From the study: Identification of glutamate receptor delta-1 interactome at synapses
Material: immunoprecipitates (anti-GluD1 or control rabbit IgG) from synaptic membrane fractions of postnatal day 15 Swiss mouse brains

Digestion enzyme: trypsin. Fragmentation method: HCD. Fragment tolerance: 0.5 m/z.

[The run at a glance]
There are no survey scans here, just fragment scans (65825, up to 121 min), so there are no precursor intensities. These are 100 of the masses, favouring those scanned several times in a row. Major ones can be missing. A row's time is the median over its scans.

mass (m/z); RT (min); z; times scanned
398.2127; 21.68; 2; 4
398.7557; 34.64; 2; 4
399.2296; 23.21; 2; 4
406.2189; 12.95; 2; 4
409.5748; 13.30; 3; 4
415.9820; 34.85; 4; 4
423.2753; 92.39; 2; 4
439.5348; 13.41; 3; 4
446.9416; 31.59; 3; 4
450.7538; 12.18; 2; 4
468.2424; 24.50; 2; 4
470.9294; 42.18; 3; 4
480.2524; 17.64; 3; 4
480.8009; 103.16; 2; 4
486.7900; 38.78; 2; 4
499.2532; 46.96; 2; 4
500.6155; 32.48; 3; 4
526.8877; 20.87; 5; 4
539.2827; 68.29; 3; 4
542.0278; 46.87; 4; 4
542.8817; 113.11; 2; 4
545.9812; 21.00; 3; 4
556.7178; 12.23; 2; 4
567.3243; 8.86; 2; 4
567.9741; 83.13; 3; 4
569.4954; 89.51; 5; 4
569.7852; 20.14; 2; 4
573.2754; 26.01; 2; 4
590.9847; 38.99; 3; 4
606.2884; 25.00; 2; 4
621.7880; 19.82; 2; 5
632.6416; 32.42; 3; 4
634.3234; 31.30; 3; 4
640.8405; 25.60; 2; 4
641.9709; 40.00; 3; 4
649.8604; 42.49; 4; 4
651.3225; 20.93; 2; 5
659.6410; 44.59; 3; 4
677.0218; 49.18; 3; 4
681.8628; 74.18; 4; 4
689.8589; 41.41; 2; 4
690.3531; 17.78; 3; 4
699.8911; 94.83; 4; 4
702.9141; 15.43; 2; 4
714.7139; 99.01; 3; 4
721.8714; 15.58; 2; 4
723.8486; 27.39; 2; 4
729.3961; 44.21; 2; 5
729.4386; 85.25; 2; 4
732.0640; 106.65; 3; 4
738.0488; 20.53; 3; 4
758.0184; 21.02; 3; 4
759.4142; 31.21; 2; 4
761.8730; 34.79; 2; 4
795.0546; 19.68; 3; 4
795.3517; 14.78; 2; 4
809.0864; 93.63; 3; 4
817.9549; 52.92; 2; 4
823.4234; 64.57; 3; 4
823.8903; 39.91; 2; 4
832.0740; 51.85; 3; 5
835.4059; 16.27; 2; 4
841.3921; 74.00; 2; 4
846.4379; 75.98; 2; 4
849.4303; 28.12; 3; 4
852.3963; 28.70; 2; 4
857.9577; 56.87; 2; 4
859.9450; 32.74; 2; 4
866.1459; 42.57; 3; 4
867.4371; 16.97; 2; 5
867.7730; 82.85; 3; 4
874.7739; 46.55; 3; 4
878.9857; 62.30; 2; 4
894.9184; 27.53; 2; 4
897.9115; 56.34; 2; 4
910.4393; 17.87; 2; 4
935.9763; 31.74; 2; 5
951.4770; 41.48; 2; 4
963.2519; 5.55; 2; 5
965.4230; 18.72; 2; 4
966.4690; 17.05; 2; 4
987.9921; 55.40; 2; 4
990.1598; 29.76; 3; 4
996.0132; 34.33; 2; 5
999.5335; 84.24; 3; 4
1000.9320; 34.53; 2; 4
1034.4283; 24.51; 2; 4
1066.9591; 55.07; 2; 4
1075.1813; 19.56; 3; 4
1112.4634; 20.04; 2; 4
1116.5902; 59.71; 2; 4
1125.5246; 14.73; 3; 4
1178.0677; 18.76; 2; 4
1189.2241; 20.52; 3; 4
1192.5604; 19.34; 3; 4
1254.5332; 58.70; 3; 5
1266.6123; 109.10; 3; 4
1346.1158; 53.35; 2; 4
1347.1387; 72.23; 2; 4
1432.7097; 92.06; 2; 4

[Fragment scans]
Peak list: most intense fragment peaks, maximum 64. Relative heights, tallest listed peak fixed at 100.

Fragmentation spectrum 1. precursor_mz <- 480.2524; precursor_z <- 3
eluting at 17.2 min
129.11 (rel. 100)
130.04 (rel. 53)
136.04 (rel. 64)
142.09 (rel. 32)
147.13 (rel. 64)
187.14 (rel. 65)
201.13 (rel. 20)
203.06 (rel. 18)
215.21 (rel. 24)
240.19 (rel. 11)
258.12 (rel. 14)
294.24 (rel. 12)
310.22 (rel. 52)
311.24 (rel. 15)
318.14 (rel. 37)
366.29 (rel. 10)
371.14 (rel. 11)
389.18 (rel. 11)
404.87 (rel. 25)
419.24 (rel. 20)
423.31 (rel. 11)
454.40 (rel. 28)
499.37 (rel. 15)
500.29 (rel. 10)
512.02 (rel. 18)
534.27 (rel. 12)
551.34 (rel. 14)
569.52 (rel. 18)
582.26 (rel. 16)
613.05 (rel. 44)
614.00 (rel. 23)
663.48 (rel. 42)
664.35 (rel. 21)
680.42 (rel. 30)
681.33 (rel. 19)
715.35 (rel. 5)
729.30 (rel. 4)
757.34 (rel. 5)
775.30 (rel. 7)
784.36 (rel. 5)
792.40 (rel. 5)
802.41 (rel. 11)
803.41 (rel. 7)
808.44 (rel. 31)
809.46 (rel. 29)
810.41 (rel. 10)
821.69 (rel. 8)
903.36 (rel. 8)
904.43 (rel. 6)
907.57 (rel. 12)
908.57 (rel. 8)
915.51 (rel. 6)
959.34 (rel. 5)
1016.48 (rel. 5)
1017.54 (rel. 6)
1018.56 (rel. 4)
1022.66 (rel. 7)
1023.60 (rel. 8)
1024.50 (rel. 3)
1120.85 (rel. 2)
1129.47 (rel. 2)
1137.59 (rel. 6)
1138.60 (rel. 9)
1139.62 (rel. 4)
Best candidate: LTSDDVKEQIYK
Confidence: confident, 99%
Runners-up: none
From: Small ribosomal subunit protein uS15 (Rps13, P62301)
Peak labels: 129.11 -> y1-H2O | 136.04 -> imm Y | 147.13 -> y1 | 187.14 -> a2 | 215.21 -> b2 | 310.22 -> y2 | 404.87 -> y6++ | 423.31 -> y3 | 454.40 -> y7++ | 512.02 -> y8++ | 534.27 -> y4-NH3 | 551.34 -> y4 | 569.52 -> y9++ | 613.05 -> y10++ | 663.48 -> y11++ | 680.42 -> y5 | 808.44 -> y6 | 907.57 -> y7 | 908.57 -> y7 isotope | 1016.48 -> b9 | 1022.66 -> y8 | 1129.47 -> b10 | 1137.59 -> y9

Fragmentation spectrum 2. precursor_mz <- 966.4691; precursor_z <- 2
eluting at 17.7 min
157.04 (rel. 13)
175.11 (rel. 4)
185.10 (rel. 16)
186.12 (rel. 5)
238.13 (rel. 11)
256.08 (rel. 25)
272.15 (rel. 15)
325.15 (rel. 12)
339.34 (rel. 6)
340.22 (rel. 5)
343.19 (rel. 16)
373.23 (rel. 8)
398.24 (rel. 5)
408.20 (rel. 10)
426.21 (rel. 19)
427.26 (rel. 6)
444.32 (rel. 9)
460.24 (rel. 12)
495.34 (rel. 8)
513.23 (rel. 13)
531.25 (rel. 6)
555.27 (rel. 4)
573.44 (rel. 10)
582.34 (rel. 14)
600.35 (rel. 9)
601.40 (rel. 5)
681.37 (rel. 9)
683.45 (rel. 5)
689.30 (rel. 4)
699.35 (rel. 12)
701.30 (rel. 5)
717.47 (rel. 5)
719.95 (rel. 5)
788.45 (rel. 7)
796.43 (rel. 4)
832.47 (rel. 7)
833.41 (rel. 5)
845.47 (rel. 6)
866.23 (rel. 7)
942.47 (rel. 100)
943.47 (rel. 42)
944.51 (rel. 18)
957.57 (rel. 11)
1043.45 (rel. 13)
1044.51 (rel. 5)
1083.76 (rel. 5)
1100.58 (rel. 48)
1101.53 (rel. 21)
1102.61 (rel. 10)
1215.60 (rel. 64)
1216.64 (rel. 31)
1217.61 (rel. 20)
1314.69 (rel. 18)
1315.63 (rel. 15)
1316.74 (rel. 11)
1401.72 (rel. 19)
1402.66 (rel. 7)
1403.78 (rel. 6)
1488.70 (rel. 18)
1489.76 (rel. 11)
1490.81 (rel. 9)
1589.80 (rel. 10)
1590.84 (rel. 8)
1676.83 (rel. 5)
Best candidate: SPASTSSVN(deam)GTPGSQLSTPR
Confidence: confident, 98%
Runners-up: none
From: Serine/threonine-protein kinase DCLK1 (Dclk1, Q9JLM8)
Peak labels: 157.04 -> a2 or y1-H2O | 175.11 -> y1 | 185.10 -> b2 | 238.13 -> b3-H2O | 256.08 -> b3 | 272.15 -> y2 | 325.15 -> b4-H2O | 343.19 -> b4 | 373.23 -> y3 | 426.21 -> b5-H2O | 427.26 -> b5-H2O isotope | 444.32 -> b5 | 460.24 -> y4 | 513.23 -> b6-H2O | 531.25 -> b6 | 555.27 -> y5-H2O | 573.44 -> y5 | 600.35 -> b7-H2O | 683.45 -> y6-H2O | 689.30 -> a8 | 699.35 -> b8-H2O | 701.30 -> y6 | 717.47 -> b8 | 788.45 -> y7 | 832.47 -> b9 | 845.47 -> y8 | 942.47 -> y9 | 943.47 -> y9 isotope | 957.57 -> precursor-H2O++ | 1043.45 -> y10 | 1044.51 -> y10 isotope | 1100.58 -> y11 | 1101.53 -> y11 isotope | 1215.60 -> y12 | 1216.64 -> y12 isotope | 1314.69 -> y13 | 1315.63 -> y13 isotope | 1401.72 -> y14 | 1402.66 -> y14 isotope | 1488.70 -> y15 | 1489.76 -> y15 isotope | 1589.80 -> y16 | 1590.84 -> y16 isotope | 1676.83 -> y17

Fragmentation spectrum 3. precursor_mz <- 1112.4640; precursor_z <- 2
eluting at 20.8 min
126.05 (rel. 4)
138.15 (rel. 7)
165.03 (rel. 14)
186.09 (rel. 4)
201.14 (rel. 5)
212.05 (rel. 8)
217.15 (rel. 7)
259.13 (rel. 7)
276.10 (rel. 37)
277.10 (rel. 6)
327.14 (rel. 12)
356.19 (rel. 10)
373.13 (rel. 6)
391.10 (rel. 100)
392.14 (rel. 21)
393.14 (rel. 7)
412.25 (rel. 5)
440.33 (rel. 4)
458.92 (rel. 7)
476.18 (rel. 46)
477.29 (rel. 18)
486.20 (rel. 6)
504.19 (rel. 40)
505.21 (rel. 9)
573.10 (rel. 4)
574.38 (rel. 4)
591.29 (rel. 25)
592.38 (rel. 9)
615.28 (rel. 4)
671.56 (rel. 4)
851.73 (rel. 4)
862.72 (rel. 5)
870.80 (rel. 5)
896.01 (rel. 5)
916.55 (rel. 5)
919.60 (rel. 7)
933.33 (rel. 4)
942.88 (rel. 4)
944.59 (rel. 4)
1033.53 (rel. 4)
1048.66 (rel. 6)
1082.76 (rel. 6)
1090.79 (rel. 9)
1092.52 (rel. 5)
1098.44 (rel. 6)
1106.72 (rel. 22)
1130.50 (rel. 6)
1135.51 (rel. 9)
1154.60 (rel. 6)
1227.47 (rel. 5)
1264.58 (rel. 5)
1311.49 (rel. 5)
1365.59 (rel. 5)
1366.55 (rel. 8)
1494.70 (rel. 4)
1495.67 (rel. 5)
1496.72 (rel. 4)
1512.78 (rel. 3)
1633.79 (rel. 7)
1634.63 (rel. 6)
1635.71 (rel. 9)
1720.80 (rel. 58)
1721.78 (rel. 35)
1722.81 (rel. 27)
Best candidate: M(ox)QDIPEETESRDGEPTASES
Confidence: confident, 99%
Runners-up: none
From: Rho guanine nucleotide exchange factor 2 (Arhgef2, Q60875)
Peak labels: 217.15 -> y2-H2O | 259.13 -> b2-NH3 | 276.10 -> b2 | 373.13 -> b3-H2O | 391.10 -> b3 | 392.14 -> b3 isotope | 393.14 -> y4 | 476.18 -> a4 or y5-H2O | 486.20 -> b4-H2O | 504.19 -> b4 | 505.21 -> b4 isotope | 591.29 -> y6 | 592.38 -> y6 isotope | 1135.51 -> y11 | 1264.58 -> y12 | 1365.59 -> y13 | 1494.70 -> y14 | 1633.79 -> b14 | 1634.63 -> b14 isotope | 1720.80 -> y16 | 1721.78 -> y16 isotope

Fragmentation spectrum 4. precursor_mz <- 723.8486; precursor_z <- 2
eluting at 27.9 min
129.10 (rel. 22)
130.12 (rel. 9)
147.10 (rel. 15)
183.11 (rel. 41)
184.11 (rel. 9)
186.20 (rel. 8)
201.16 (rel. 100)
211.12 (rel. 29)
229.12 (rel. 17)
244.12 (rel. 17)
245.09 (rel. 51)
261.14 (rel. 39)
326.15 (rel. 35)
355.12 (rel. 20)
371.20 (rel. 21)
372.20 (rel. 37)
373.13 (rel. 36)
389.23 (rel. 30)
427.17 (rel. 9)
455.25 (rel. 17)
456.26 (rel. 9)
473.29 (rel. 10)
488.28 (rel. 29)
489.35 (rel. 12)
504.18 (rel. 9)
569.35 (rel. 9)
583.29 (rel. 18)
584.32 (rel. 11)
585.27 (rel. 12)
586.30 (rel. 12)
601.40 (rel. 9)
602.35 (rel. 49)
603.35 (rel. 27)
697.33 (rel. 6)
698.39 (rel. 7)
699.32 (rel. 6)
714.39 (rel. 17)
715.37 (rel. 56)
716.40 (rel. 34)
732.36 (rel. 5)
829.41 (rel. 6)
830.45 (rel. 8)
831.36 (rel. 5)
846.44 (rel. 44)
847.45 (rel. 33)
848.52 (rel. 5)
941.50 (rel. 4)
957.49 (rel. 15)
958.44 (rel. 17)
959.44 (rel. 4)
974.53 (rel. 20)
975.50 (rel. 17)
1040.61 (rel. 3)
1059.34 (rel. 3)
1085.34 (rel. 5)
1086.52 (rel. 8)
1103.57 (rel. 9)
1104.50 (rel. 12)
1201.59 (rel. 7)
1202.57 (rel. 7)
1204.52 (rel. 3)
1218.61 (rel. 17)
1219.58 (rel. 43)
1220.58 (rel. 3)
Best candidate: EVDEQMLNVQNK
Confidence: confident, 99%
Runners-up: none
From: Tubulin beta-2A chain (Tubb2a, Q7TMM9) (or a close relative)
Peak labels: 129.10 -> y1-H2O | 147.10 -> y1 | 201.16 -> a2 | 211.12 -> b2-H2O | 229.12 -> b2 | 244.12 -> y2-NH3 | 261.14 -> y2 | 326.15 -> b3-H2O | 371.20 -> y3-H2O | 372.20 -> y3-NH3 | 389.23 -> y3 | 455.25 -> b4-H2O | 473.29 -> b4 | 488.28 -> y4 | 489.35 -> y4 isotope | 583.29 -> b5-H2O | 585.27 -> y5-NH3 | 602.35 -> y5 | 697.33 -> y6-H2O | 698.39 -> y6-NH3 | 715.37 -> y6 | 716.40 -> y6 isotope | 732.36 -> b6 | 829.41 -> y7-NH3 | 846.44 -> y7 | 941.50 -> b8-H2O | 957.49 -> y8-NH3 | 959.44 -> b8 | 974.53 -> y8 | 1040.61 -> b9-H2O | 1086.52 -> y9-NH3 | 1103.57 -> y9 | 1201.59 -> y10-NH3 | 1218.61 -> y10

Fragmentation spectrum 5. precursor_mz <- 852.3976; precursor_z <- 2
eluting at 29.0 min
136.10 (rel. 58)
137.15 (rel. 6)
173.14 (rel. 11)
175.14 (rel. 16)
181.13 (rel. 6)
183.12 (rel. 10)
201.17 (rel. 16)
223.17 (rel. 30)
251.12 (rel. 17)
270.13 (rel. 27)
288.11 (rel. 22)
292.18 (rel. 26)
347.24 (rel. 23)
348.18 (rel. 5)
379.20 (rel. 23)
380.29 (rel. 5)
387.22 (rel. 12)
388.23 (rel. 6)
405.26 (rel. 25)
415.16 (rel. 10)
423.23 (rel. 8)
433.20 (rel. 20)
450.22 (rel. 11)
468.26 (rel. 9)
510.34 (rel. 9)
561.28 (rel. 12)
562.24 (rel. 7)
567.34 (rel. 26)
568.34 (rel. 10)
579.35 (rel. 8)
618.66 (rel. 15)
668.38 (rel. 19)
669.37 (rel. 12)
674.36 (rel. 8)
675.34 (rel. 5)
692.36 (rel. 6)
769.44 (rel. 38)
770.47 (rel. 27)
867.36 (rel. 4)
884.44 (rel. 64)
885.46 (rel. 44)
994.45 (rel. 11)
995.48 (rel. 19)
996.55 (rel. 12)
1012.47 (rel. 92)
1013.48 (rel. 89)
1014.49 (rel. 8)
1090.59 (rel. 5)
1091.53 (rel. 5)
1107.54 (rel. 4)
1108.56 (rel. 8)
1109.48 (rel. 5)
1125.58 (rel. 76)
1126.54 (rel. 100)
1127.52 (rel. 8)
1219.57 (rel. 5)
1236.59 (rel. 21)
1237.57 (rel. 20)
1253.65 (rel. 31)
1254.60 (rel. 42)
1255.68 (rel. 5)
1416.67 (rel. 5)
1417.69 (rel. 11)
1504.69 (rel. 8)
Best candidate: EASYQLQDTTGYTAR
Confidence: confident, 99%
Runners-up: none
From: IQ motif and SEC7 domain-containing protein 2 (Iqsec2, Q5DU25)
Peak labels: 136.10 -> imm Y | 173.14 -> a2 | 175.14 -> y1 | 183.12 -> b2-H2O | 201.17 -> b2 | 270.13 -> b3-H2O | 288.11 -> b3 | 347.24 -> y3 | 423.23 -> a4 | 433.20 -> b4-H2O | 510.34 -> y4 | 561.28 -> b5-H2O | 567.34 -> y5 | 568.34 -> y5 isotope | 579.35 -> b5 | 668.38 -> y6 | 674.36 -> b6-H2O | 692.36 -> b6 | 769.44 -> y7 | 867.36 -> y8-NH3 | 884.44 -> y8 | 885.46 -> y8 isotope | 994.45 -> y9-H2O | 995.48 -> y9-NH3 | 996.55 -> y9-NH3 isotope | 1012.47 -> y9 | 1107.54 -> y10-H2O | 1108.56 -> y10-NH3 | 1109.48 -> y10-NH3 isotope | 1125.58 -> y10 | 1236.59 -> y11-NH3 | 1237.57 -> y11-NH3 isotope | 1253.65 -> y11 | 1416.67 -> y12

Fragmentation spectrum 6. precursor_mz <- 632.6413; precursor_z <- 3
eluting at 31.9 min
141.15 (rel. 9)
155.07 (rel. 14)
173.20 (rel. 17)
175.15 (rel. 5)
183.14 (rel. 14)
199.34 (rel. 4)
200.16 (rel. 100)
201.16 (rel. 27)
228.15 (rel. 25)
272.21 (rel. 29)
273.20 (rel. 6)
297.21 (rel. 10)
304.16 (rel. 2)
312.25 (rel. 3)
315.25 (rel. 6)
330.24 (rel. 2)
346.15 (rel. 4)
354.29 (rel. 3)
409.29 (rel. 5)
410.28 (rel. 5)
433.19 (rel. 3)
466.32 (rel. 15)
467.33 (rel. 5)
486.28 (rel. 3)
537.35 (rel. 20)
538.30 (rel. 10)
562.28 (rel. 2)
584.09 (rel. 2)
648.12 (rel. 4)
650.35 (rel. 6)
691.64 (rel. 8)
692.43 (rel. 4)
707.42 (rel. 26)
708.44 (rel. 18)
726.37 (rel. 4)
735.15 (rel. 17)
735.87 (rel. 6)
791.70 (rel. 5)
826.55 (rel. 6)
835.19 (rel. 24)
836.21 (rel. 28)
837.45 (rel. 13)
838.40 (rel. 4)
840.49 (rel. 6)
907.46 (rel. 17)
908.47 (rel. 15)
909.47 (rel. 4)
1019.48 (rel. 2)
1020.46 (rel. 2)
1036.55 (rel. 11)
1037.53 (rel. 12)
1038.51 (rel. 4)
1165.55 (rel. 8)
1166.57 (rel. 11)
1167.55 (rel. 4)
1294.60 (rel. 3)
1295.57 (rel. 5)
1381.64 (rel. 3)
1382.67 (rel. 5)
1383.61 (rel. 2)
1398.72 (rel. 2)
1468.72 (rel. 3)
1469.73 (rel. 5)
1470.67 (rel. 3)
Best candidate: NISLSSEEEAEGLAGHPR
Confidence: confident, 99%
Runners-up: none
From: Rab-like protein 6 (Rabl6, Q5U3K5)
Peak labels: 175.15 -> y1 | 200.16 -> a2 | 228.15 -> b2 | 272.21 -> y2 | 297.21 -> b3-H2O | 315.25 -> b3 | 354.29 -> y7++ | 409.29 -> y3 | 410.28 -> b4-H2O | 466.32 -> y4 | 467.33 -> y4 isotope | 486.28 -> b9-H2O++ | 537.35 -> y5 | 538.30 -> y5 isotope | 648.12 -> y12++ | 650.35 -> y6 | 691.64 -> y13++ | 707.42 -> y7 | 735.15 -> y14++ | 791.70 -> y15++ | 835.19 -> y16++ | 907.46 -> y9 | 1019.48 -> y10-NH3 | 1036.55 -> y10 | 1165.55 -> y11 | 1294.60 -> y12 | 1381.64 -> y13 | 1468.72 -> y14 | 1469.73 -> b15-H2O

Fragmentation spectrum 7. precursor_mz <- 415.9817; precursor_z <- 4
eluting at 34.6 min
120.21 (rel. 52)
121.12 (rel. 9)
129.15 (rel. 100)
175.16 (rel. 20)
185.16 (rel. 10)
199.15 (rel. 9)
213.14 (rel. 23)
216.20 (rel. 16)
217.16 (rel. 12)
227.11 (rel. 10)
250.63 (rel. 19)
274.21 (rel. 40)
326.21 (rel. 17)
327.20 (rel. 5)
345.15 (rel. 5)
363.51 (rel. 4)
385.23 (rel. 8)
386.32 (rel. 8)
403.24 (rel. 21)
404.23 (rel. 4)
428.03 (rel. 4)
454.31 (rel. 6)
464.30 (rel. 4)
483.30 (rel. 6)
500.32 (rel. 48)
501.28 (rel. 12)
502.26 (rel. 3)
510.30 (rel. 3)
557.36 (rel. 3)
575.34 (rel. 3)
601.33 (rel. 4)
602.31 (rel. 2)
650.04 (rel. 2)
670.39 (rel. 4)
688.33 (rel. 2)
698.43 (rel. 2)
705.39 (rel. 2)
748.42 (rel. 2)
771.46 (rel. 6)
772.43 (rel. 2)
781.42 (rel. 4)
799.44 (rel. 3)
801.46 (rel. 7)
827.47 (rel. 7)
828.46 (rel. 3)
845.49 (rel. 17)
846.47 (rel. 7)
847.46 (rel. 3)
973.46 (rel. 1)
Best candidate: FSKPDLKPFTPEVR
Confidence: confident, 99%
Runners-up: none
From: Microtubule-associated protein 1A (Map1a, Q9QYR6)
Peak labels: 120.21 -> imm F | 175.16 -> y1 | 250.63 -> y4++ | 274.21 -> y2 | 385.23 -> y3-H2O | 403.24 -> y3 | 404.23 -> y3 isotope | 483.30 -> y4-NH3 | 500.32 -> y4 | 501.28 -> y4 isotope | 557.36 -> b5-H2O | 575.34 -> b5 | 670.39 -> b6-H2O | 688.33 -> b6 | 748.42 -> y6 | 799.44 -> b7-NH3 | 827.47 -> y7-H2O | 845.49 -> y7 | 846.47 -> y7 isotope

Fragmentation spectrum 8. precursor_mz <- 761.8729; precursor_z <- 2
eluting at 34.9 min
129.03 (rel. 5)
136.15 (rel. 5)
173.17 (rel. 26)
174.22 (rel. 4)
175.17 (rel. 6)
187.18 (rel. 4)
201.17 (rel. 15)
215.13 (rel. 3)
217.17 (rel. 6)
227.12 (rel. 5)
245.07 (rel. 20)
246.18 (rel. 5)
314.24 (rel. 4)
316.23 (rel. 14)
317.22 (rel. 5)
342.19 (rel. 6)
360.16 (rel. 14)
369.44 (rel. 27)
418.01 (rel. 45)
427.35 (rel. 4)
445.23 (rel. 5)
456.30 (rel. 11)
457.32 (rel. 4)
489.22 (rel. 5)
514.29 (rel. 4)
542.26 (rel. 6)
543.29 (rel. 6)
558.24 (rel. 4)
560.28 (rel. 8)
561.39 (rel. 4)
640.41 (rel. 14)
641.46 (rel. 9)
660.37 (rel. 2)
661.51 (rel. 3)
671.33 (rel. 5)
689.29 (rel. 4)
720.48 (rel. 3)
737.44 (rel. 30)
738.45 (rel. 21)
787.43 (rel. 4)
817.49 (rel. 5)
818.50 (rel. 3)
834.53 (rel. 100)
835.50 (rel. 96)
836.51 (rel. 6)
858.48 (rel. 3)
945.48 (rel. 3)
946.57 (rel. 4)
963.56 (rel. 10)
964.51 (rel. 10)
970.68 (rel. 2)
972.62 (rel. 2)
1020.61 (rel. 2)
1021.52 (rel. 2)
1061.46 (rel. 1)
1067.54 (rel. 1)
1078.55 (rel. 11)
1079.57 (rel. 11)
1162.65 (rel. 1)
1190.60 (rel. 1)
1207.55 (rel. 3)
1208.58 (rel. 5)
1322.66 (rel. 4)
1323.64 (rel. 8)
Best candidate: SLDEDEPPPSPLAR
Confidence: confident, 99%
Runners-up: none
From: Sterile alpha motif domain-containing protein 14 (Samd14, Q8K070)
Peak labels: 173.17 -> a2 | 175.17 -> y1 | 201.17 -> b2 | 246.18 -> y2 | 316.23 -> b3 | 342.19 -> y3-NH3 | 360.16 -> y7-H2O++ | 369.44 -> y7++ | 418.01 -> y8++ | 427.35 -> b4-H2O | 445.23 -> b4 | 456.30 -> y4 | 457.32 -> y4 isotope | 542.26 -> b5-H2O | 543.29 -> y5 | 560.28 -> b5 | 640.41 -> y6 | 671.33 -> b6-H2O | 689.29 -> b6 | 720.48 -> y7-NH3 | 737.44 -> y7 | 817.49 -> y8-NH3 | 818.50 -> y8-NH3 isotope | 834.53 -> y8 | 945.48 -> y9-H2O | 946.57 -> y9-NH3 | 963.56 -> y9 | 1067.54 -> b10 | 1078.55 -> y10 | 1190.60 -> y11-NH3 | 1207.55 -> y11 | 1322.66 -> y12

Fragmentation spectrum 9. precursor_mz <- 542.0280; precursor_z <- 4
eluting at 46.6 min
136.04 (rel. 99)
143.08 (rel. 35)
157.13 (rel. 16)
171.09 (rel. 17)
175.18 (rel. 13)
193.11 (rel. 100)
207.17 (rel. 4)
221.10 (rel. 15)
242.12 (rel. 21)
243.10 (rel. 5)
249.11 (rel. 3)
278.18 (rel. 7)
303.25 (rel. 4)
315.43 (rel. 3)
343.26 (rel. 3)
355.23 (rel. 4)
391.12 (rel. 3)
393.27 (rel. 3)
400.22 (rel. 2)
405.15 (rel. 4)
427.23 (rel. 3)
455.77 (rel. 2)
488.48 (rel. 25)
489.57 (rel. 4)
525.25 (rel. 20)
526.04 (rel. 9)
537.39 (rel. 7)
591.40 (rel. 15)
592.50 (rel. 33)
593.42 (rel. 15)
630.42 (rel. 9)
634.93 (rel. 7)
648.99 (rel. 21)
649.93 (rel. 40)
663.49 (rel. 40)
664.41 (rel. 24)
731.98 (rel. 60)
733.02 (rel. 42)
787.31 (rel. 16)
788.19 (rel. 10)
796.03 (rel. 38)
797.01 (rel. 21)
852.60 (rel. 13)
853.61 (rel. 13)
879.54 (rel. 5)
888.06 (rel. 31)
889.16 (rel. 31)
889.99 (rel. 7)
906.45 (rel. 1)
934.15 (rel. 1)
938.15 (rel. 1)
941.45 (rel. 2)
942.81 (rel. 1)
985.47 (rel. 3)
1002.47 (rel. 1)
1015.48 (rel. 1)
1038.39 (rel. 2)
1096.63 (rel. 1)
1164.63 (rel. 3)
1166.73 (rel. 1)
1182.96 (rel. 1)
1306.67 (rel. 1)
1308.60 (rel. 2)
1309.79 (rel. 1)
Best candidate: GYGIALQHGSPYRDLFSQR
Confidence: confident, 99%
Runners-up: none
From: Glutamate receptor ionotropic, delta-1 (Grid1, Q61627)
Peak labels: 136.04 -> imm Y | 157.13 -> y1-H2O | 175.18 -> y1 | 193.11 -> a2 | 221.10 -> b2 | 278.18 -> b3 | 303.25 -> y2 | 391.12 -> b4 | 488.48 -> y12+++ | 537.39 -> y4 | 591.40 -> y9++ | 592.50 -> y15+++ | 630.42 -> y16+++ | 634.93 -> y10++ | 648.99 -> y17+++ | 663.49 -> y11++ | 731.98 -> y12++ | 787.31 -> y13-H2O++ or y13-NH3++ | 796.03 -> y13++ | 852.60 -> y14++ | 888.06 -> y15++ | 1164.63 -> y9-NH3

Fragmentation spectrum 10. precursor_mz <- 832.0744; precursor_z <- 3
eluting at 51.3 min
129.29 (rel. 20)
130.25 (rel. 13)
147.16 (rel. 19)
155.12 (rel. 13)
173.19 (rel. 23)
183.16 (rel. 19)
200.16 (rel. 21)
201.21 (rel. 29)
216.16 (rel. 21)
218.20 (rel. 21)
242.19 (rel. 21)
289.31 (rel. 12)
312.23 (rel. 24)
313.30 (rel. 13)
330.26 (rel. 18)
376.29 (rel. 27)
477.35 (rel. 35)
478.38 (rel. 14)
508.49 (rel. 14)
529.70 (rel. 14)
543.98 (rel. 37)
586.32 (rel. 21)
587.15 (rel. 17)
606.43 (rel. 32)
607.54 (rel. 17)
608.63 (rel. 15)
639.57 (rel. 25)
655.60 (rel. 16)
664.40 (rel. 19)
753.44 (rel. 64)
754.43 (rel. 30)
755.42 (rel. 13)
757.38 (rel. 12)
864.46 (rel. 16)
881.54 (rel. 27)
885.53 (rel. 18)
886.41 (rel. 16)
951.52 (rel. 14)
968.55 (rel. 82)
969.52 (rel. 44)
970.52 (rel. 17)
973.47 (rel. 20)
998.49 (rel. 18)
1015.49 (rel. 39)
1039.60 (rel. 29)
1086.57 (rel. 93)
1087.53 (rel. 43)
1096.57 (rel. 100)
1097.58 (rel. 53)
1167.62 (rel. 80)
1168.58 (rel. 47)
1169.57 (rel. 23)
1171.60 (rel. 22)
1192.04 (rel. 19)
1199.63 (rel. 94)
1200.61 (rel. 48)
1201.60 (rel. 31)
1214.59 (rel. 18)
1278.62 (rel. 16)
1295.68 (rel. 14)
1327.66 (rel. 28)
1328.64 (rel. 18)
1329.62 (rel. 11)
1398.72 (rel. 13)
Best candidate: LSELDDRADALQAGASQFETSAAK
Confidence: confident, 99%
Runners-up: none
From: Vesicle-associated membrane protein 2 (Vamp2, P63044) (or a close relative)
Peak labels: 147.16 -> y1 | 173.19 -> a2 | 183.16 -> b2-H2O | 200.16 -> y2-H2O | 201.21 -> b2 | 218.20 -> y2 | 289.31 -> y3 | 312.23 -> b3-H2O | 330.26 -> b3 | 376.29 -> y4 | 477.35 -> y5 | 478.38 -> y5 isotope | 508.49 -> b9++ | 543.98 -> b10++ | 606.43 -> y6 | 607.54 -> y6 isotope | 655.60 -> b12-H2O++ | 664.40 -> b12++ | 753.44 -> y7 | 754.43 -> y7 isotope | 864.46 -> y8-NH3 | 881.54 -> y8 | 951.52 -> y9-NH3 | 968.55 -> y9 | 969.52 -> y9 isotope | 998.49 -> b9-NH3 | 1015.49 -> b9 | 1039.60 -> y10 | 1086.57 -> b10 | 1087.53 -> b10 isotope | 1096.57 -> y11 | 1097.58 -> y11 isotope | 1167.62 -> y12 | 1168.58 -> y12 isotope | 1199.63 -> b11 | 1200.61 -> b11 isotope | 1278.62 -> y13-NH3 | 1295.68 -> y13 | 1327.66 -> b12 | 1328.64 -> b12 isotope | 1398.72 -> b13

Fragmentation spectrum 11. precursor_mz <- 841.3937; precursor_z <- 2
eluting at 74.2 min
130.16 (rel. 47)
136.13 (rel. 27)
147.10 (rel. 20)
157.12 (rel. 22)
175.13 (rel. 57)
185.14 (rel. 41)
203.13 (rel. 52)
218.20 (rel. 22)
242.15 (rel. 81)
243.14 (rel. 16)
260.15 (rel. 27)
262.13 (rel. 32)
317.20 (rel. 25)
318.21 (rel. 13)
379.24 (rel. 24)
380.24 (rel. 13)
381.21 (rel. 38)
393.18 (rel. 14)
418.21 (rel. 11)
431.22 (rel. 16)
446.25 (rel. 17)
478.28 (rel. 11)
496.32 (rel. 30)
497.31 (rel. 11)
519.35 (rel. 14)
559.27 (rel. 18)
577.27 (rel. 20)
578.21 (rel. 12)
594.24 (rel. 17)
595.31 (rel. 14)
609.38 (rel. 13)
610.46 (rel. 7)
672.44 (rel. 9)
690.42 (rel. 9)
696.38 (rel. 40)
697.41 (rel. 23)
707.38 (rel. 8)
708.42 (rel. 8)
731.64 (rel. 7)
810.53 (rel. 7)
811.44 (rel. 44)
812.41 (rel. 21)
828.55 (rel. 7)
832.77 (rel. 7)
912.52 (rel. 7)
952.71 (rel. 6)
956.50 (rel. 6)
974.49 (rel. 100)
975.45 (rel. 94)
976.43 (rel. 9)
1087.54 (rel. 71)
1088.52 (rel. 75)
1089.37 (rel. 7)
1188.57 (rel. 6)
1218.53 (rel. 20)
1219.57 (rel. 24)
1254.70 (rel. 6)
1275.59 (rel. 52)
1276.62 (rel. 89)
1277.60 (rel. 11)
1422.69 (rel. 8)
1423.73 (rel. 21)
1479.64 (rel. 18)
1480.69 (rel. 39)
Best candidate: TTGFGMIYDSLDYAK
Confidence: confident, 99%
Runners-up: none
From: Small ribosomal subunit protein eS24 (Rps24, P62849)
Peak labels: 130.16 -> y1-NH3 | 136.13 -> imm Y | 147.10 -> y1 | 175.13 -> a2 | 185.14 -> b2-H2O | 203.13 -> b2 | 218.20 -> y2 | 242.15 -> b3-H2O | 260.15 -> b3 | 379.24 -> a4 | 381.21 -> y3 | 446.25 -> b5-H2O | 478.28 -> y4-H2O | 496.32 -> y4 | 497.31 -> y4 isotope | 577.27 -> b6-H2O | 595.31 -> b6 | 609.38 -> y5 | 690.42 -> b7-H2O | 696.38 -> y6 | 697.41 -> y6 isotope | 708.42 -> b7 | 811.44 -> y7 | 812.41 -> y7 isotope | 956.50 -> y8-H2O | 974.49 -> y8 | 1087.54 -> y9 | 1218.53 -> y10 | 1275.59 -> y11 | 1422.69 -> y12 | 1479.64 -> y13

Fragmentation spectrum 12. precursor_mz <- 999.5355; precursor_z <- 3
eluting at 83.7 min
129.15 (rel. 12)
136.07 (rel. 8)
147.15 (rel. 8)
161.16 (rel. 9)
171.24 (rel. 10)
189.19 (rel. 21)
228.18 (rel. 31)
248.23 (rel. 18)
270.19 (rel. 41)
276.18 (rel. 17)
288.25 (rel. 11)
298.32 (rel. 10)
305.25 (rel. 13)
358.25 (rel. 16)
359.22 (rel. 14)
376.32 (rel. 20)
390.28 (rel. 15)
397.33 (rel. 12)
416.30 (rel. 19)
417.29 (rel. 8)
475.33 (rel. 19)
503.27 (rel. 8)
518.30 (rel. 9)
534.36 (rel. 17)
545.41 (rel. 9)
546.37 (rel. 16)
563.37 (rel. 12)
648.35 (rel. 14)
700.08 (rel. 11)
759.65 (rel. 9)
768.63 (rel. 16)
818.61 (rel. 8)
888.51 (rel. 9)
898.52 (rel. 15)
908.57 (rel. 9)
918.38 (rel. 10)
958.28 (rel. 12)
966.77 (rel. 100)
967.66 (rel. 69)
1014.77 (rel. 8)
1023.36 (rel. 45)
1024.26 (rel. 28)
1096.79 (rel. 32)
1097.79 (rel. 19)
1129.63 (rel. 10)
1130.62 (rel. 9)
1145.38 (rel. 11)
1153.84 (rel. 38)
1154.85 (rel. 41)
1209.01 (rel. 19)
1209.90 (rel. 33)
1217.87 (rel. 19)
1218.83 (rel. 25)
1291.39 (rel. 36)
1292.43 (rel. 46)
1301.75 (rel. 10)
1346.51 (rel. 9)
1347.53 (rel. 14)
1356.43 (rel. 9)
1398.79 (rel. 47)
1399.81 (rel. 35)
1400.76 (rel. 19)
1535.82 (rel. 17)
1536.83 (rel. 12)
Best candidate: TSVQFQNFLPTVVHPGDLQTQLAVQTK
Confidence: confident, 99%
Runners-up: none
From: AP-2 complex subunit alpha-1 (Ap2a1, P17426)
Peak labels: 129.15 -> y1-H2O | 147.15 -> y1 | 161.16 -> a2 | 171.24 -> b2-H2O | 189.19 -> b2 | 248.23 -> y2 | 270.19 -> b3-H2O | 288.25 -> b3 | 358.25 -> y3-H2O | 376.32 -> y3 | 416.30 -> b4 | 475.33 -> y4 | 545.41 -> b5-H2O | 546.37 -> y5 | 563.37 -> b5 | 700.08 -> y13++ | 759.65 -> y14-H2O++ | 768.63 -> y14++ | 888.51 -> y8 | 918.38 -> y17++ | 966.77 -> y18++ | 1023.36 -> y19++ | 1096.79 -> y20++ | 1129.63 -> y10 | 1153.84 -> y21++ | 1217.87 -> y22++ | 1291.39 -> y23++ | 1301.75 -> y12 | 1346.51 -> y24-H2O++ | 1398.79 -> y13 | 1399.81 -> y13 isotope | 1535.82 -> y14 | 1536.83 -> y14 isotope

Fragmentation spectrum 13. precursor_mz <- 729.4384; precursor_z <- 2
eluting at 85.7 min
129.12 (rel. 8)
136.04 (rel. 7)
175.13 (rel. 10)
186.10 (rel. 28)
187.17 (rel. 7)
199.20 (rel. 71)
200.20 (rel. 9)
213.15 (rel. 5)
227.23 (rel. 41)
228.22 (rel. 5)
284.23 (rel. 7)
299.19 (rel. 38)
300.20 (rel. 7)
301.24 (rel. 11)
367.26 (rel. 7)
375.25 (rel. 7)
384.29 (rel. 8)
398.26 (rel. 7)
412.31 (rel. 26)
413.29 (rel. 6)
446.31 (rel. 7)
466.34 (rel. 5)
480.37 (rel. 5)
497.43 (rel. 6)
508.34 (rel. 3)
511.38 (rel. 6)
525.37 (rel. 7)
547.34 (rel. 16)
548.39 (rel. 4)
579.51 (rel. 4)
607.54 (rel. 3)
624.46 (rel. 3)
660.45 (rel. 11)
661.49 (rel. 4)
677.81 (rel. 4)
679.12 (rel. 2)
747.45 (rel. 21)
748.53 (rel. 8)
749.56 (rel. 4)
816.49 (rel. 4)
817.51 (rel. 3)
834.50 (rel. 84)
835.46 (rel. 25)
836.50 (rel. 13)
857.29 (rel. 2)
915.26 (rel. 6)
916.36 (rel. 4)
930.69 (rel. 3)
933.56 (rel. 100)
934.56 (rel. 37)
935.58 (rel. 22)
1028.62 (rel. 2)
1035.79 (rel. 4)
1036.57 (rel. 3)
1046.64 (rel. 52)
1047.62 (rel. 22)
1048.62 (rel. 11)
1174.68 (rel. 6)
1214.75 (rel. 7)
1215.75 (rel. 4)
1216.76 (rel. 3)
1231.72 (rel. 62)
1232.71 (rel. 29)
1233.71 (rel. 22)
Best candidate: LIGQIVSSITASLR
Confidence: confident, 99%
Runners-up: none
From: Tubulin alpha-1A chain (Tuba1a, P68369) (or a close relative)
Peak labels: 175.13 -> y1 | 199.20 -> a2 | 227.23 -> b2 | 284.23 -> b3 | 375.25 -> y3 | 384.29 -> a4 | 412.31 -> b4 | 413.29 -> b4 isotope | 446.31 -> y4 | 497.43 -> a5 | 508.34 -> b5-NH3 | 525.37 -> b5 | 547.34 -> y5 | 548.39 -> y5 isotope | 624.46 -> b6 | 660.45 -> y6 | 661.49 -> y6 isotope | 747.45 -> y7 | 748.53 -> y7 isotope | 816.49 -> y8-H2O | 834.50 -> y8 | 835.46 -> y8 isotope | 933.56 -> y9 | 934.56 -> y9 isotope | 1028.62 -> y10-H2O | 1046.64 -> y10 | 1047.62 -> y10 isotope | 1174.68 -> y11 | 1214.75 -> y12-NH3 | 1215.75 -> y12-NH3 isotope | 1231.72 -> y12 | 1232.71 -> y12 isotope

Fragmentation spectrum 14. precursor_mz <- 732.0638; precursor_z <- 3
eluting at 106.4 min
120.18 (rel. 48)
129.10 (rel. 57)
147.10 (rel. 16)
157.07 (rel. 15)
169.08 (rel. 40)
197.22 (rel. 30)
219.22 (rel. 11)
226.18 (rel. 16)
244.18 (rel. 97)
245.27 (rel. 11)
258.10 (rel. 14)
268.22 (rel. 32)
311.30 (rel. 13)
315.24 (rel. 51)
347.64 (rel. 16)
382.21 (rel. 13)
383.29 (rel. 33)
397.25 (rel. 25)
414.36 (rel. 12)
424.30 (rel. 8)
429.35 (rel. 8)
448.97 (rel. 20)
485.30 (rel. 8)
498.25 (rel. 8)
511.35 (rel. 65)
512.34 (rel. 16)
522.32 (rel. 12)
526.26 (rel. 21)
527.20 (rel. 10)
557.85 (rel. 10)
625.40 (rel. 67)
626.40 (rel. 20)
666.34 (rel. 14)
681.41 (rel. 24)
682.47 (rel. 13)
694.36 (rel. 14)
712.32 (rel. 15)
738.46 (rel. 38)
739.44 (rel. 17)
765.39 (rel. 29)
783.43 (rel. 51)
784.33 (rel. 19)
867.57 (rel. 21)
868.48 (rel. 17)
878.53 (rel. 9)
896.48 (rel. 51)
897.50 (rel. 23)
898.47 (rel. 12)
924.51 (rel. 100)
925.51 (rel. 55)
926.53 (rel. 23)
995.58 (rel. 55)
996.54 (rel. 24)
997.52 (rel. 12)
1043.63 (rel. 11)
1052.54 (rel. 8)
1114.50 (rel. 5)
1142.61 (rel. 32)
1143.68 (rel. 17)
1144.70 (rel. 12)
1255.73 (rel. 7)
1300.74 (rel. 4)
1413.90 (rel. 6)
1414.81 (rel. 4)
Best candidate: GVPVAEEVSALFAGELNPVAPK
Confidence: confident, 99%
Runners-up: none
From: AP-3 complex subunit delta-1 (Ap3d1, O54774)
Peak labels: 120.18 -> imm F | 129.10 -> a2 or y1-H2O | 147.10 -> y1 | 157.07 -> b2 | 226.18 -> a3 or y2-H2O | 244.18 -> y2 | 315.24 -> y3 | 397.25 -> y4-NH3 | 414.36 -> y4 | 424.30 -> b5 | 498.25 -> y10++ | 511.35 -> y5 | 512.34 -> y5 isotope | 625.40 -> y6 | 626.40 -> y6 isotope | 738.46 -> y7 | 739.44 -> y7 isotope | 867.57 -> y8 | 924.51 -> y9 | 925.51 -> y9 isotope | 995.58 -> y10 | 996.54 -> y10 isotope | 1052.54 -> b11 | 1142.61 -> y11 | 1143.68 -> y11 isotope | 1255.73 -> y12 | 1413.90 -> y14 | 1414.81 -> y14 isotope

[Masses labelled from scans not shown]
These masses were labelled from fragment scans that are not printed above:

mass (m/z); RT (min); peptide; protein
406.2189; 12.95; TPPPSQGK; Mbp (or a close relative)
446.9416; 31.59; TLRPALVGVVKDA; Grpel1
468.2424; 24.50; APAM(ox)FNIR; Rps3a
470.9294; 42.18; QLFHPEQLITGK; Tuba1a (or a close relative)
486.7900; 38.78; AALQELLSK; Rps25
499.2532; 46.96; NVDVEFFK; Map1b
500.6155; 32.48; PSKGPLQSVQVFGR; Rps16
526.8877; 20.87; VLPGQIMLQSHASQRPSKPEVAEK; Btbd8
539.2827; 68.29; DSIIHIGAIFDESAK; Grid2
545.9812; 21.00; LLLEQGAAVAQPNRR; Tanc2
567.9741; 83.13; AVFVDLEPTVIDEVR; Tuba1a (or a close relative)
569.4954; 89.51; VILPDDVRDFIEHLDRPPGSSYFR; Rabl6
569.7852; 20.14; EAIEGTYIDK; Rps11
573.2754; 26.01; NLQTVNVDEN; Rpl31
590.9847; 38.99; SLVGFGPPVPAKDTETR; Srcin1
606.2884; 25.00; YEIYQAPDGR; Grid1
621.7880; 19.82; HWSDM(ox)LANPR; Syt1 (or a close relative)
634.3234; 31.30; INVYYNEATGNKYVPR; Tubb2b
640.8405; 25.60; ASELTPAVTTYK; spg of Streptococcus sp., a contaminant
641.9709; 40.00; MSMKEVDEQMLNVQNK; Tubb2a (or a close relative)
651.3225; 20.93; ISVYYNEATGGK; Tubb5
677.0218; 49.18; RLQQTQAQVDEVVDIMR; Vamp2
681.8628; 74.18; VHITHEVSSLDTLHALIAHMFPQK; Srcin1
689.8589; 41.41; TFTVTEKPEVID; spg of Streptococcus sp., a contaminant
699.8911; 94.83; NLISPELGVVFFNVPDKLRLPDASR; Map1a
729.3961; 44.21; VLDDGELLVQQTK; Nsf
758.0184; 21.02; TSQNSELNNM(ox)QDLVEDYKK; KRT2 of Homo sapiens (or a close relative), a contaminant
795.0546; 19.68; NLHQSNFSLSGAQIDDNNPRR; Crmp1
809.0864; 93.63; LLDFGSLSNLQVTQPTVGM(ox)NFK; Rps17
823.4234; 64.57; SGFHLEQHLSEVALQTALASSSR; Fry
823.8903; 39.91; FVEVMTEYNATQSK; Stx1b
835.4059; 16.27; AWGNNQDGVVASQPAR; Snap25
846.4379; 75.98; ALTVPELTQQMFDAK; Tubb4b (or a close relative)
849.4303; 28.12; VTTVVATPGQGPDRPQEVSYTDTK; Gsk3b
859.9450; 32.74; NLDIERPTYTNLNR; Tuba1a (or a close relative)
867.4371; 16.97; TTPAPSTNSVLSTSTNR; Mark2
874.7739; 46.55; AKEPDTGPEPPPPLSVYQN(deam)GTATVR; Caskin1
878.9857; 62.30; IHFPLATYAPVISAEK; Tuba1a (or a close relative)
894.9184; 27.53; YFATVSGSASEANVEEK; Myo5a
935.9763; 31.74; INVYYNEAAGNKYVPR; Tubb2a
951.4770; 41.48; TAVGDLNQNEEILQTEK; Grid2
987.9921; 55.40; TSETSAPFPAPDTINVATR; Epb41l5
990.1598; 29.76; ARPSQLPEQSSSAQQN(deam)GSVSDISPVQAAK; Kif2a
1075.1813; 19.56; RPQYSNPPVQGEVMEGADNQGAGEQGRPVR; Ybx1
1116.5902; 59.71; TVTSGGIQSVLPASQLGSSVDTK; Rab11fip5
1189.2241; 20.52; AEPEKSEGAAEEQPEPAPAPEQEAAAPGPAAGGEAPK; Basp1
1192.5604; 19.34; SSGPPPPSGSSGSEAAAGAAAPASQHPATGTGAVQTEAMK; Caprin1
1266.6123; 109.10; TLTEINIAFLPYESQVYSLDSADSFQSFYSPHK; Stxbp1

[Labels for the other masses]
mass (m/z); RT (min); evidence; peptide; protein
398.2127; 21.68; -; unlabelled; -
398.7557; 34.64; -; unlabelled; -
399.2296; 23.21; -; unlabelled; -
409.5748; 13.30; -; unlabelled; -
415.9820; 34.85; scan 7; FSKPDLKPFTPEVR; Map1a
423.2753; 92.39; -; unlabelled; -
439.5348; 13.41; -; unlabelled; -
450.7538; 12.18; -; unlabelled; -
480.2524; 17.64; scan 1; LTSDDVKEQIYK; Rps13
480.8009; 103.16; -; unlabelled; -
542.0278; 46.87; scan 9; GYGIALQHGSPYRDLFSQR; Grid1
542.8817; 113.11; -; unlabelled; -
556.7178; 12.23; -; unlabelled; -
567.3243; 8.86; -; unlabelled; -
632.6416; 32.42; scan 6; NISLSSEEEAEGLAGHPR; Rabl6
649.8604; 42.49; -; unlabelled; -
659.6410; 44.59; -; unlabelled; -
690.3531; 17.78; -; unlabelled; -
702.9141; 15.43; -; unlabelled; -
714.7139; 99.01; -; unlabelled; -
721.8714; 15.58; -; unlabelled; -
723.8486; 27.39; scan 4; EVDEQMLNVQNK; Tubb2a (or a close relative)
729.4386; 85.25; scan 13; LIGQIVSSITASLR; Tuba1a (or a close relative)
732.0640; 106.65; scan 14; GVPVAEEVSALFAGELNPVAPK; Ap3d1
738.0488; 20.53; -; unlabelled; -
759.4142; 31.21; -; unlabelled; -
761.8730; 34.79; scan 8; SLDEDEPPPSPLAR; Samd14
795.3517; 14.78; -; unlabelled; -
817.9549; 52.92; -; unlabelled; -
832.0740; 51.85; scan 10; LSELDDRADALQAGASQFETSAAK; Vamp2 (or a close relative)
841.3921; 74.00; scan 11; TTGFGMIYDSLDYAK; Rps24
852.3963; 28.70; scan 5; EASYQLQDTTGYTAR; Iqsec2
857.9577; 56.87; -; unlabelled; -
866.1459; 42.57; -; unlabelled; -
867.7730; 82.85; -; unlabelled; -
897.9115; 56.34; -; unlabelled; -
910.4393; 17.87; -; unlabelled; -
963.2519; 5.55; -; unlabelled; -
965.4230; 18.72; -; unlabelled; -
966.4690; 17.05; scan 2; SPASTSSVN(deam)GTPGSQLSTPR; Dclk1
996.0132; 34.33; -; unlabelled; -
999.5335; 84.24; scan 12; TSVQFQNFLPTVVHPGDLQTQLAVQTK; Ap2a1
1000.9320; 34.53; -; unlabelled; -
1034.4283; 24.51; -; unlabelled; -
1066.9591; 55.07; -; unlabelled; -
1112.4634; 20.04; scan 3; M(ox)QDIPEETESRDGEPTASES; Arhgef2
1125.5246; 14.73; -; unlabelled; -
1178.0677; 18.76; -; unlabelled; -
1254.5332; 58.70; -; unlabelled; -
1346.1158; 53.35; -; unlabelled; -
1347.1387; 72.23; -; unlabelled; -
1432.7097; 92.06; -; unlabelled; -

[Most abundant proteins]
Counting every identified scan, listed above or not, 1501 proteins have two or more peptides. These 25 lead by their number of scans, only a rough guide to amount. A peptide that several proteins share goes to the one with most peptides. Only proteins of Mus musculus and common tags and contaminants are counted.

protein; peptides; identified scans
Tubulin beta-2A chain (Tubb2a, Q7TMM9); 45; 473
Microtubule-associated protein 1B (Map1b, P14873); 88; 296
Immunoglobulin G-binding protein G (spg, P06654, Streptococcus sp.), a common contaminant; 44; 225
Tubulin alpha-1A chain (Tuba1a, P68369) (or a close relative); 26; 207
Glutamate receptor ionotropic, delta-1 (Grid1, Q61627); 44; 181
Microtubule-associated protein 1A (Map1a, Q9QYR6); 78; 180
Keratin, type I cytoskeletal 10 (KRT10, P13645, Homo sapiens), a common contaminant; 31; 170
Microtubule-associated protein 2 (Map2, P20357); 80; 169
Myosin-10 (Myh10, Q61879); 88; 166
SRC kinase signaling inhibitor 1 (Srcin1, Q9QWI6); 57; 153
Rab-like protein 6 (Rabl6, Q5U3K5); 41; 148
Glutamate receptor ionotropic, delta-2 (Grid2, Q61625); 39; 143
Keratin, type II cytoskeletal 1 (KRT1, P04264, Homo sapiens), a common contaminant; 40; 140
Keratin, type I cytoskeletal 9 (KRT9, P35527, Homo sapiens), a common contaminant; 35; 135
Actin, cytoplasmic 2 (Actg1, P63260) (or a close relative); 21; 123
Protein furry homolog (Fry, E9Q8I9); 55; 114
Rab11 family-interacting protein 5 (Rab11fip5, Q6ZQ33); 41; 109
Spectrin alpha chain, non-erythrocytic 1 (Sptan1, P16546); 75; 101
Tubulin beta-3 chain (Tubb3, Q9ERD7); 14; 95
Band 4.1-like protein 3 (Epb41l3, Q9WV92); 42; 89
Microtubule-associated protein 6 (Map6, Q7TSJ2); 37; 89
Large ribosomal subunit protein uL23 (Rpl23a, P62751); 13; 86
Microtubule-actin cross-linking factor 1, isoforms 1/2/3/4 (Macf1, Q9QXZ0); 72; 85
Keratin, type II cytoskeletal 2 epidermal (KRT2, P35908, Homo sapiens), a common contaminant; 32; 84
Centrosomal protein of 170 kDa protein B (Cep170b, Q80U49); 48; 83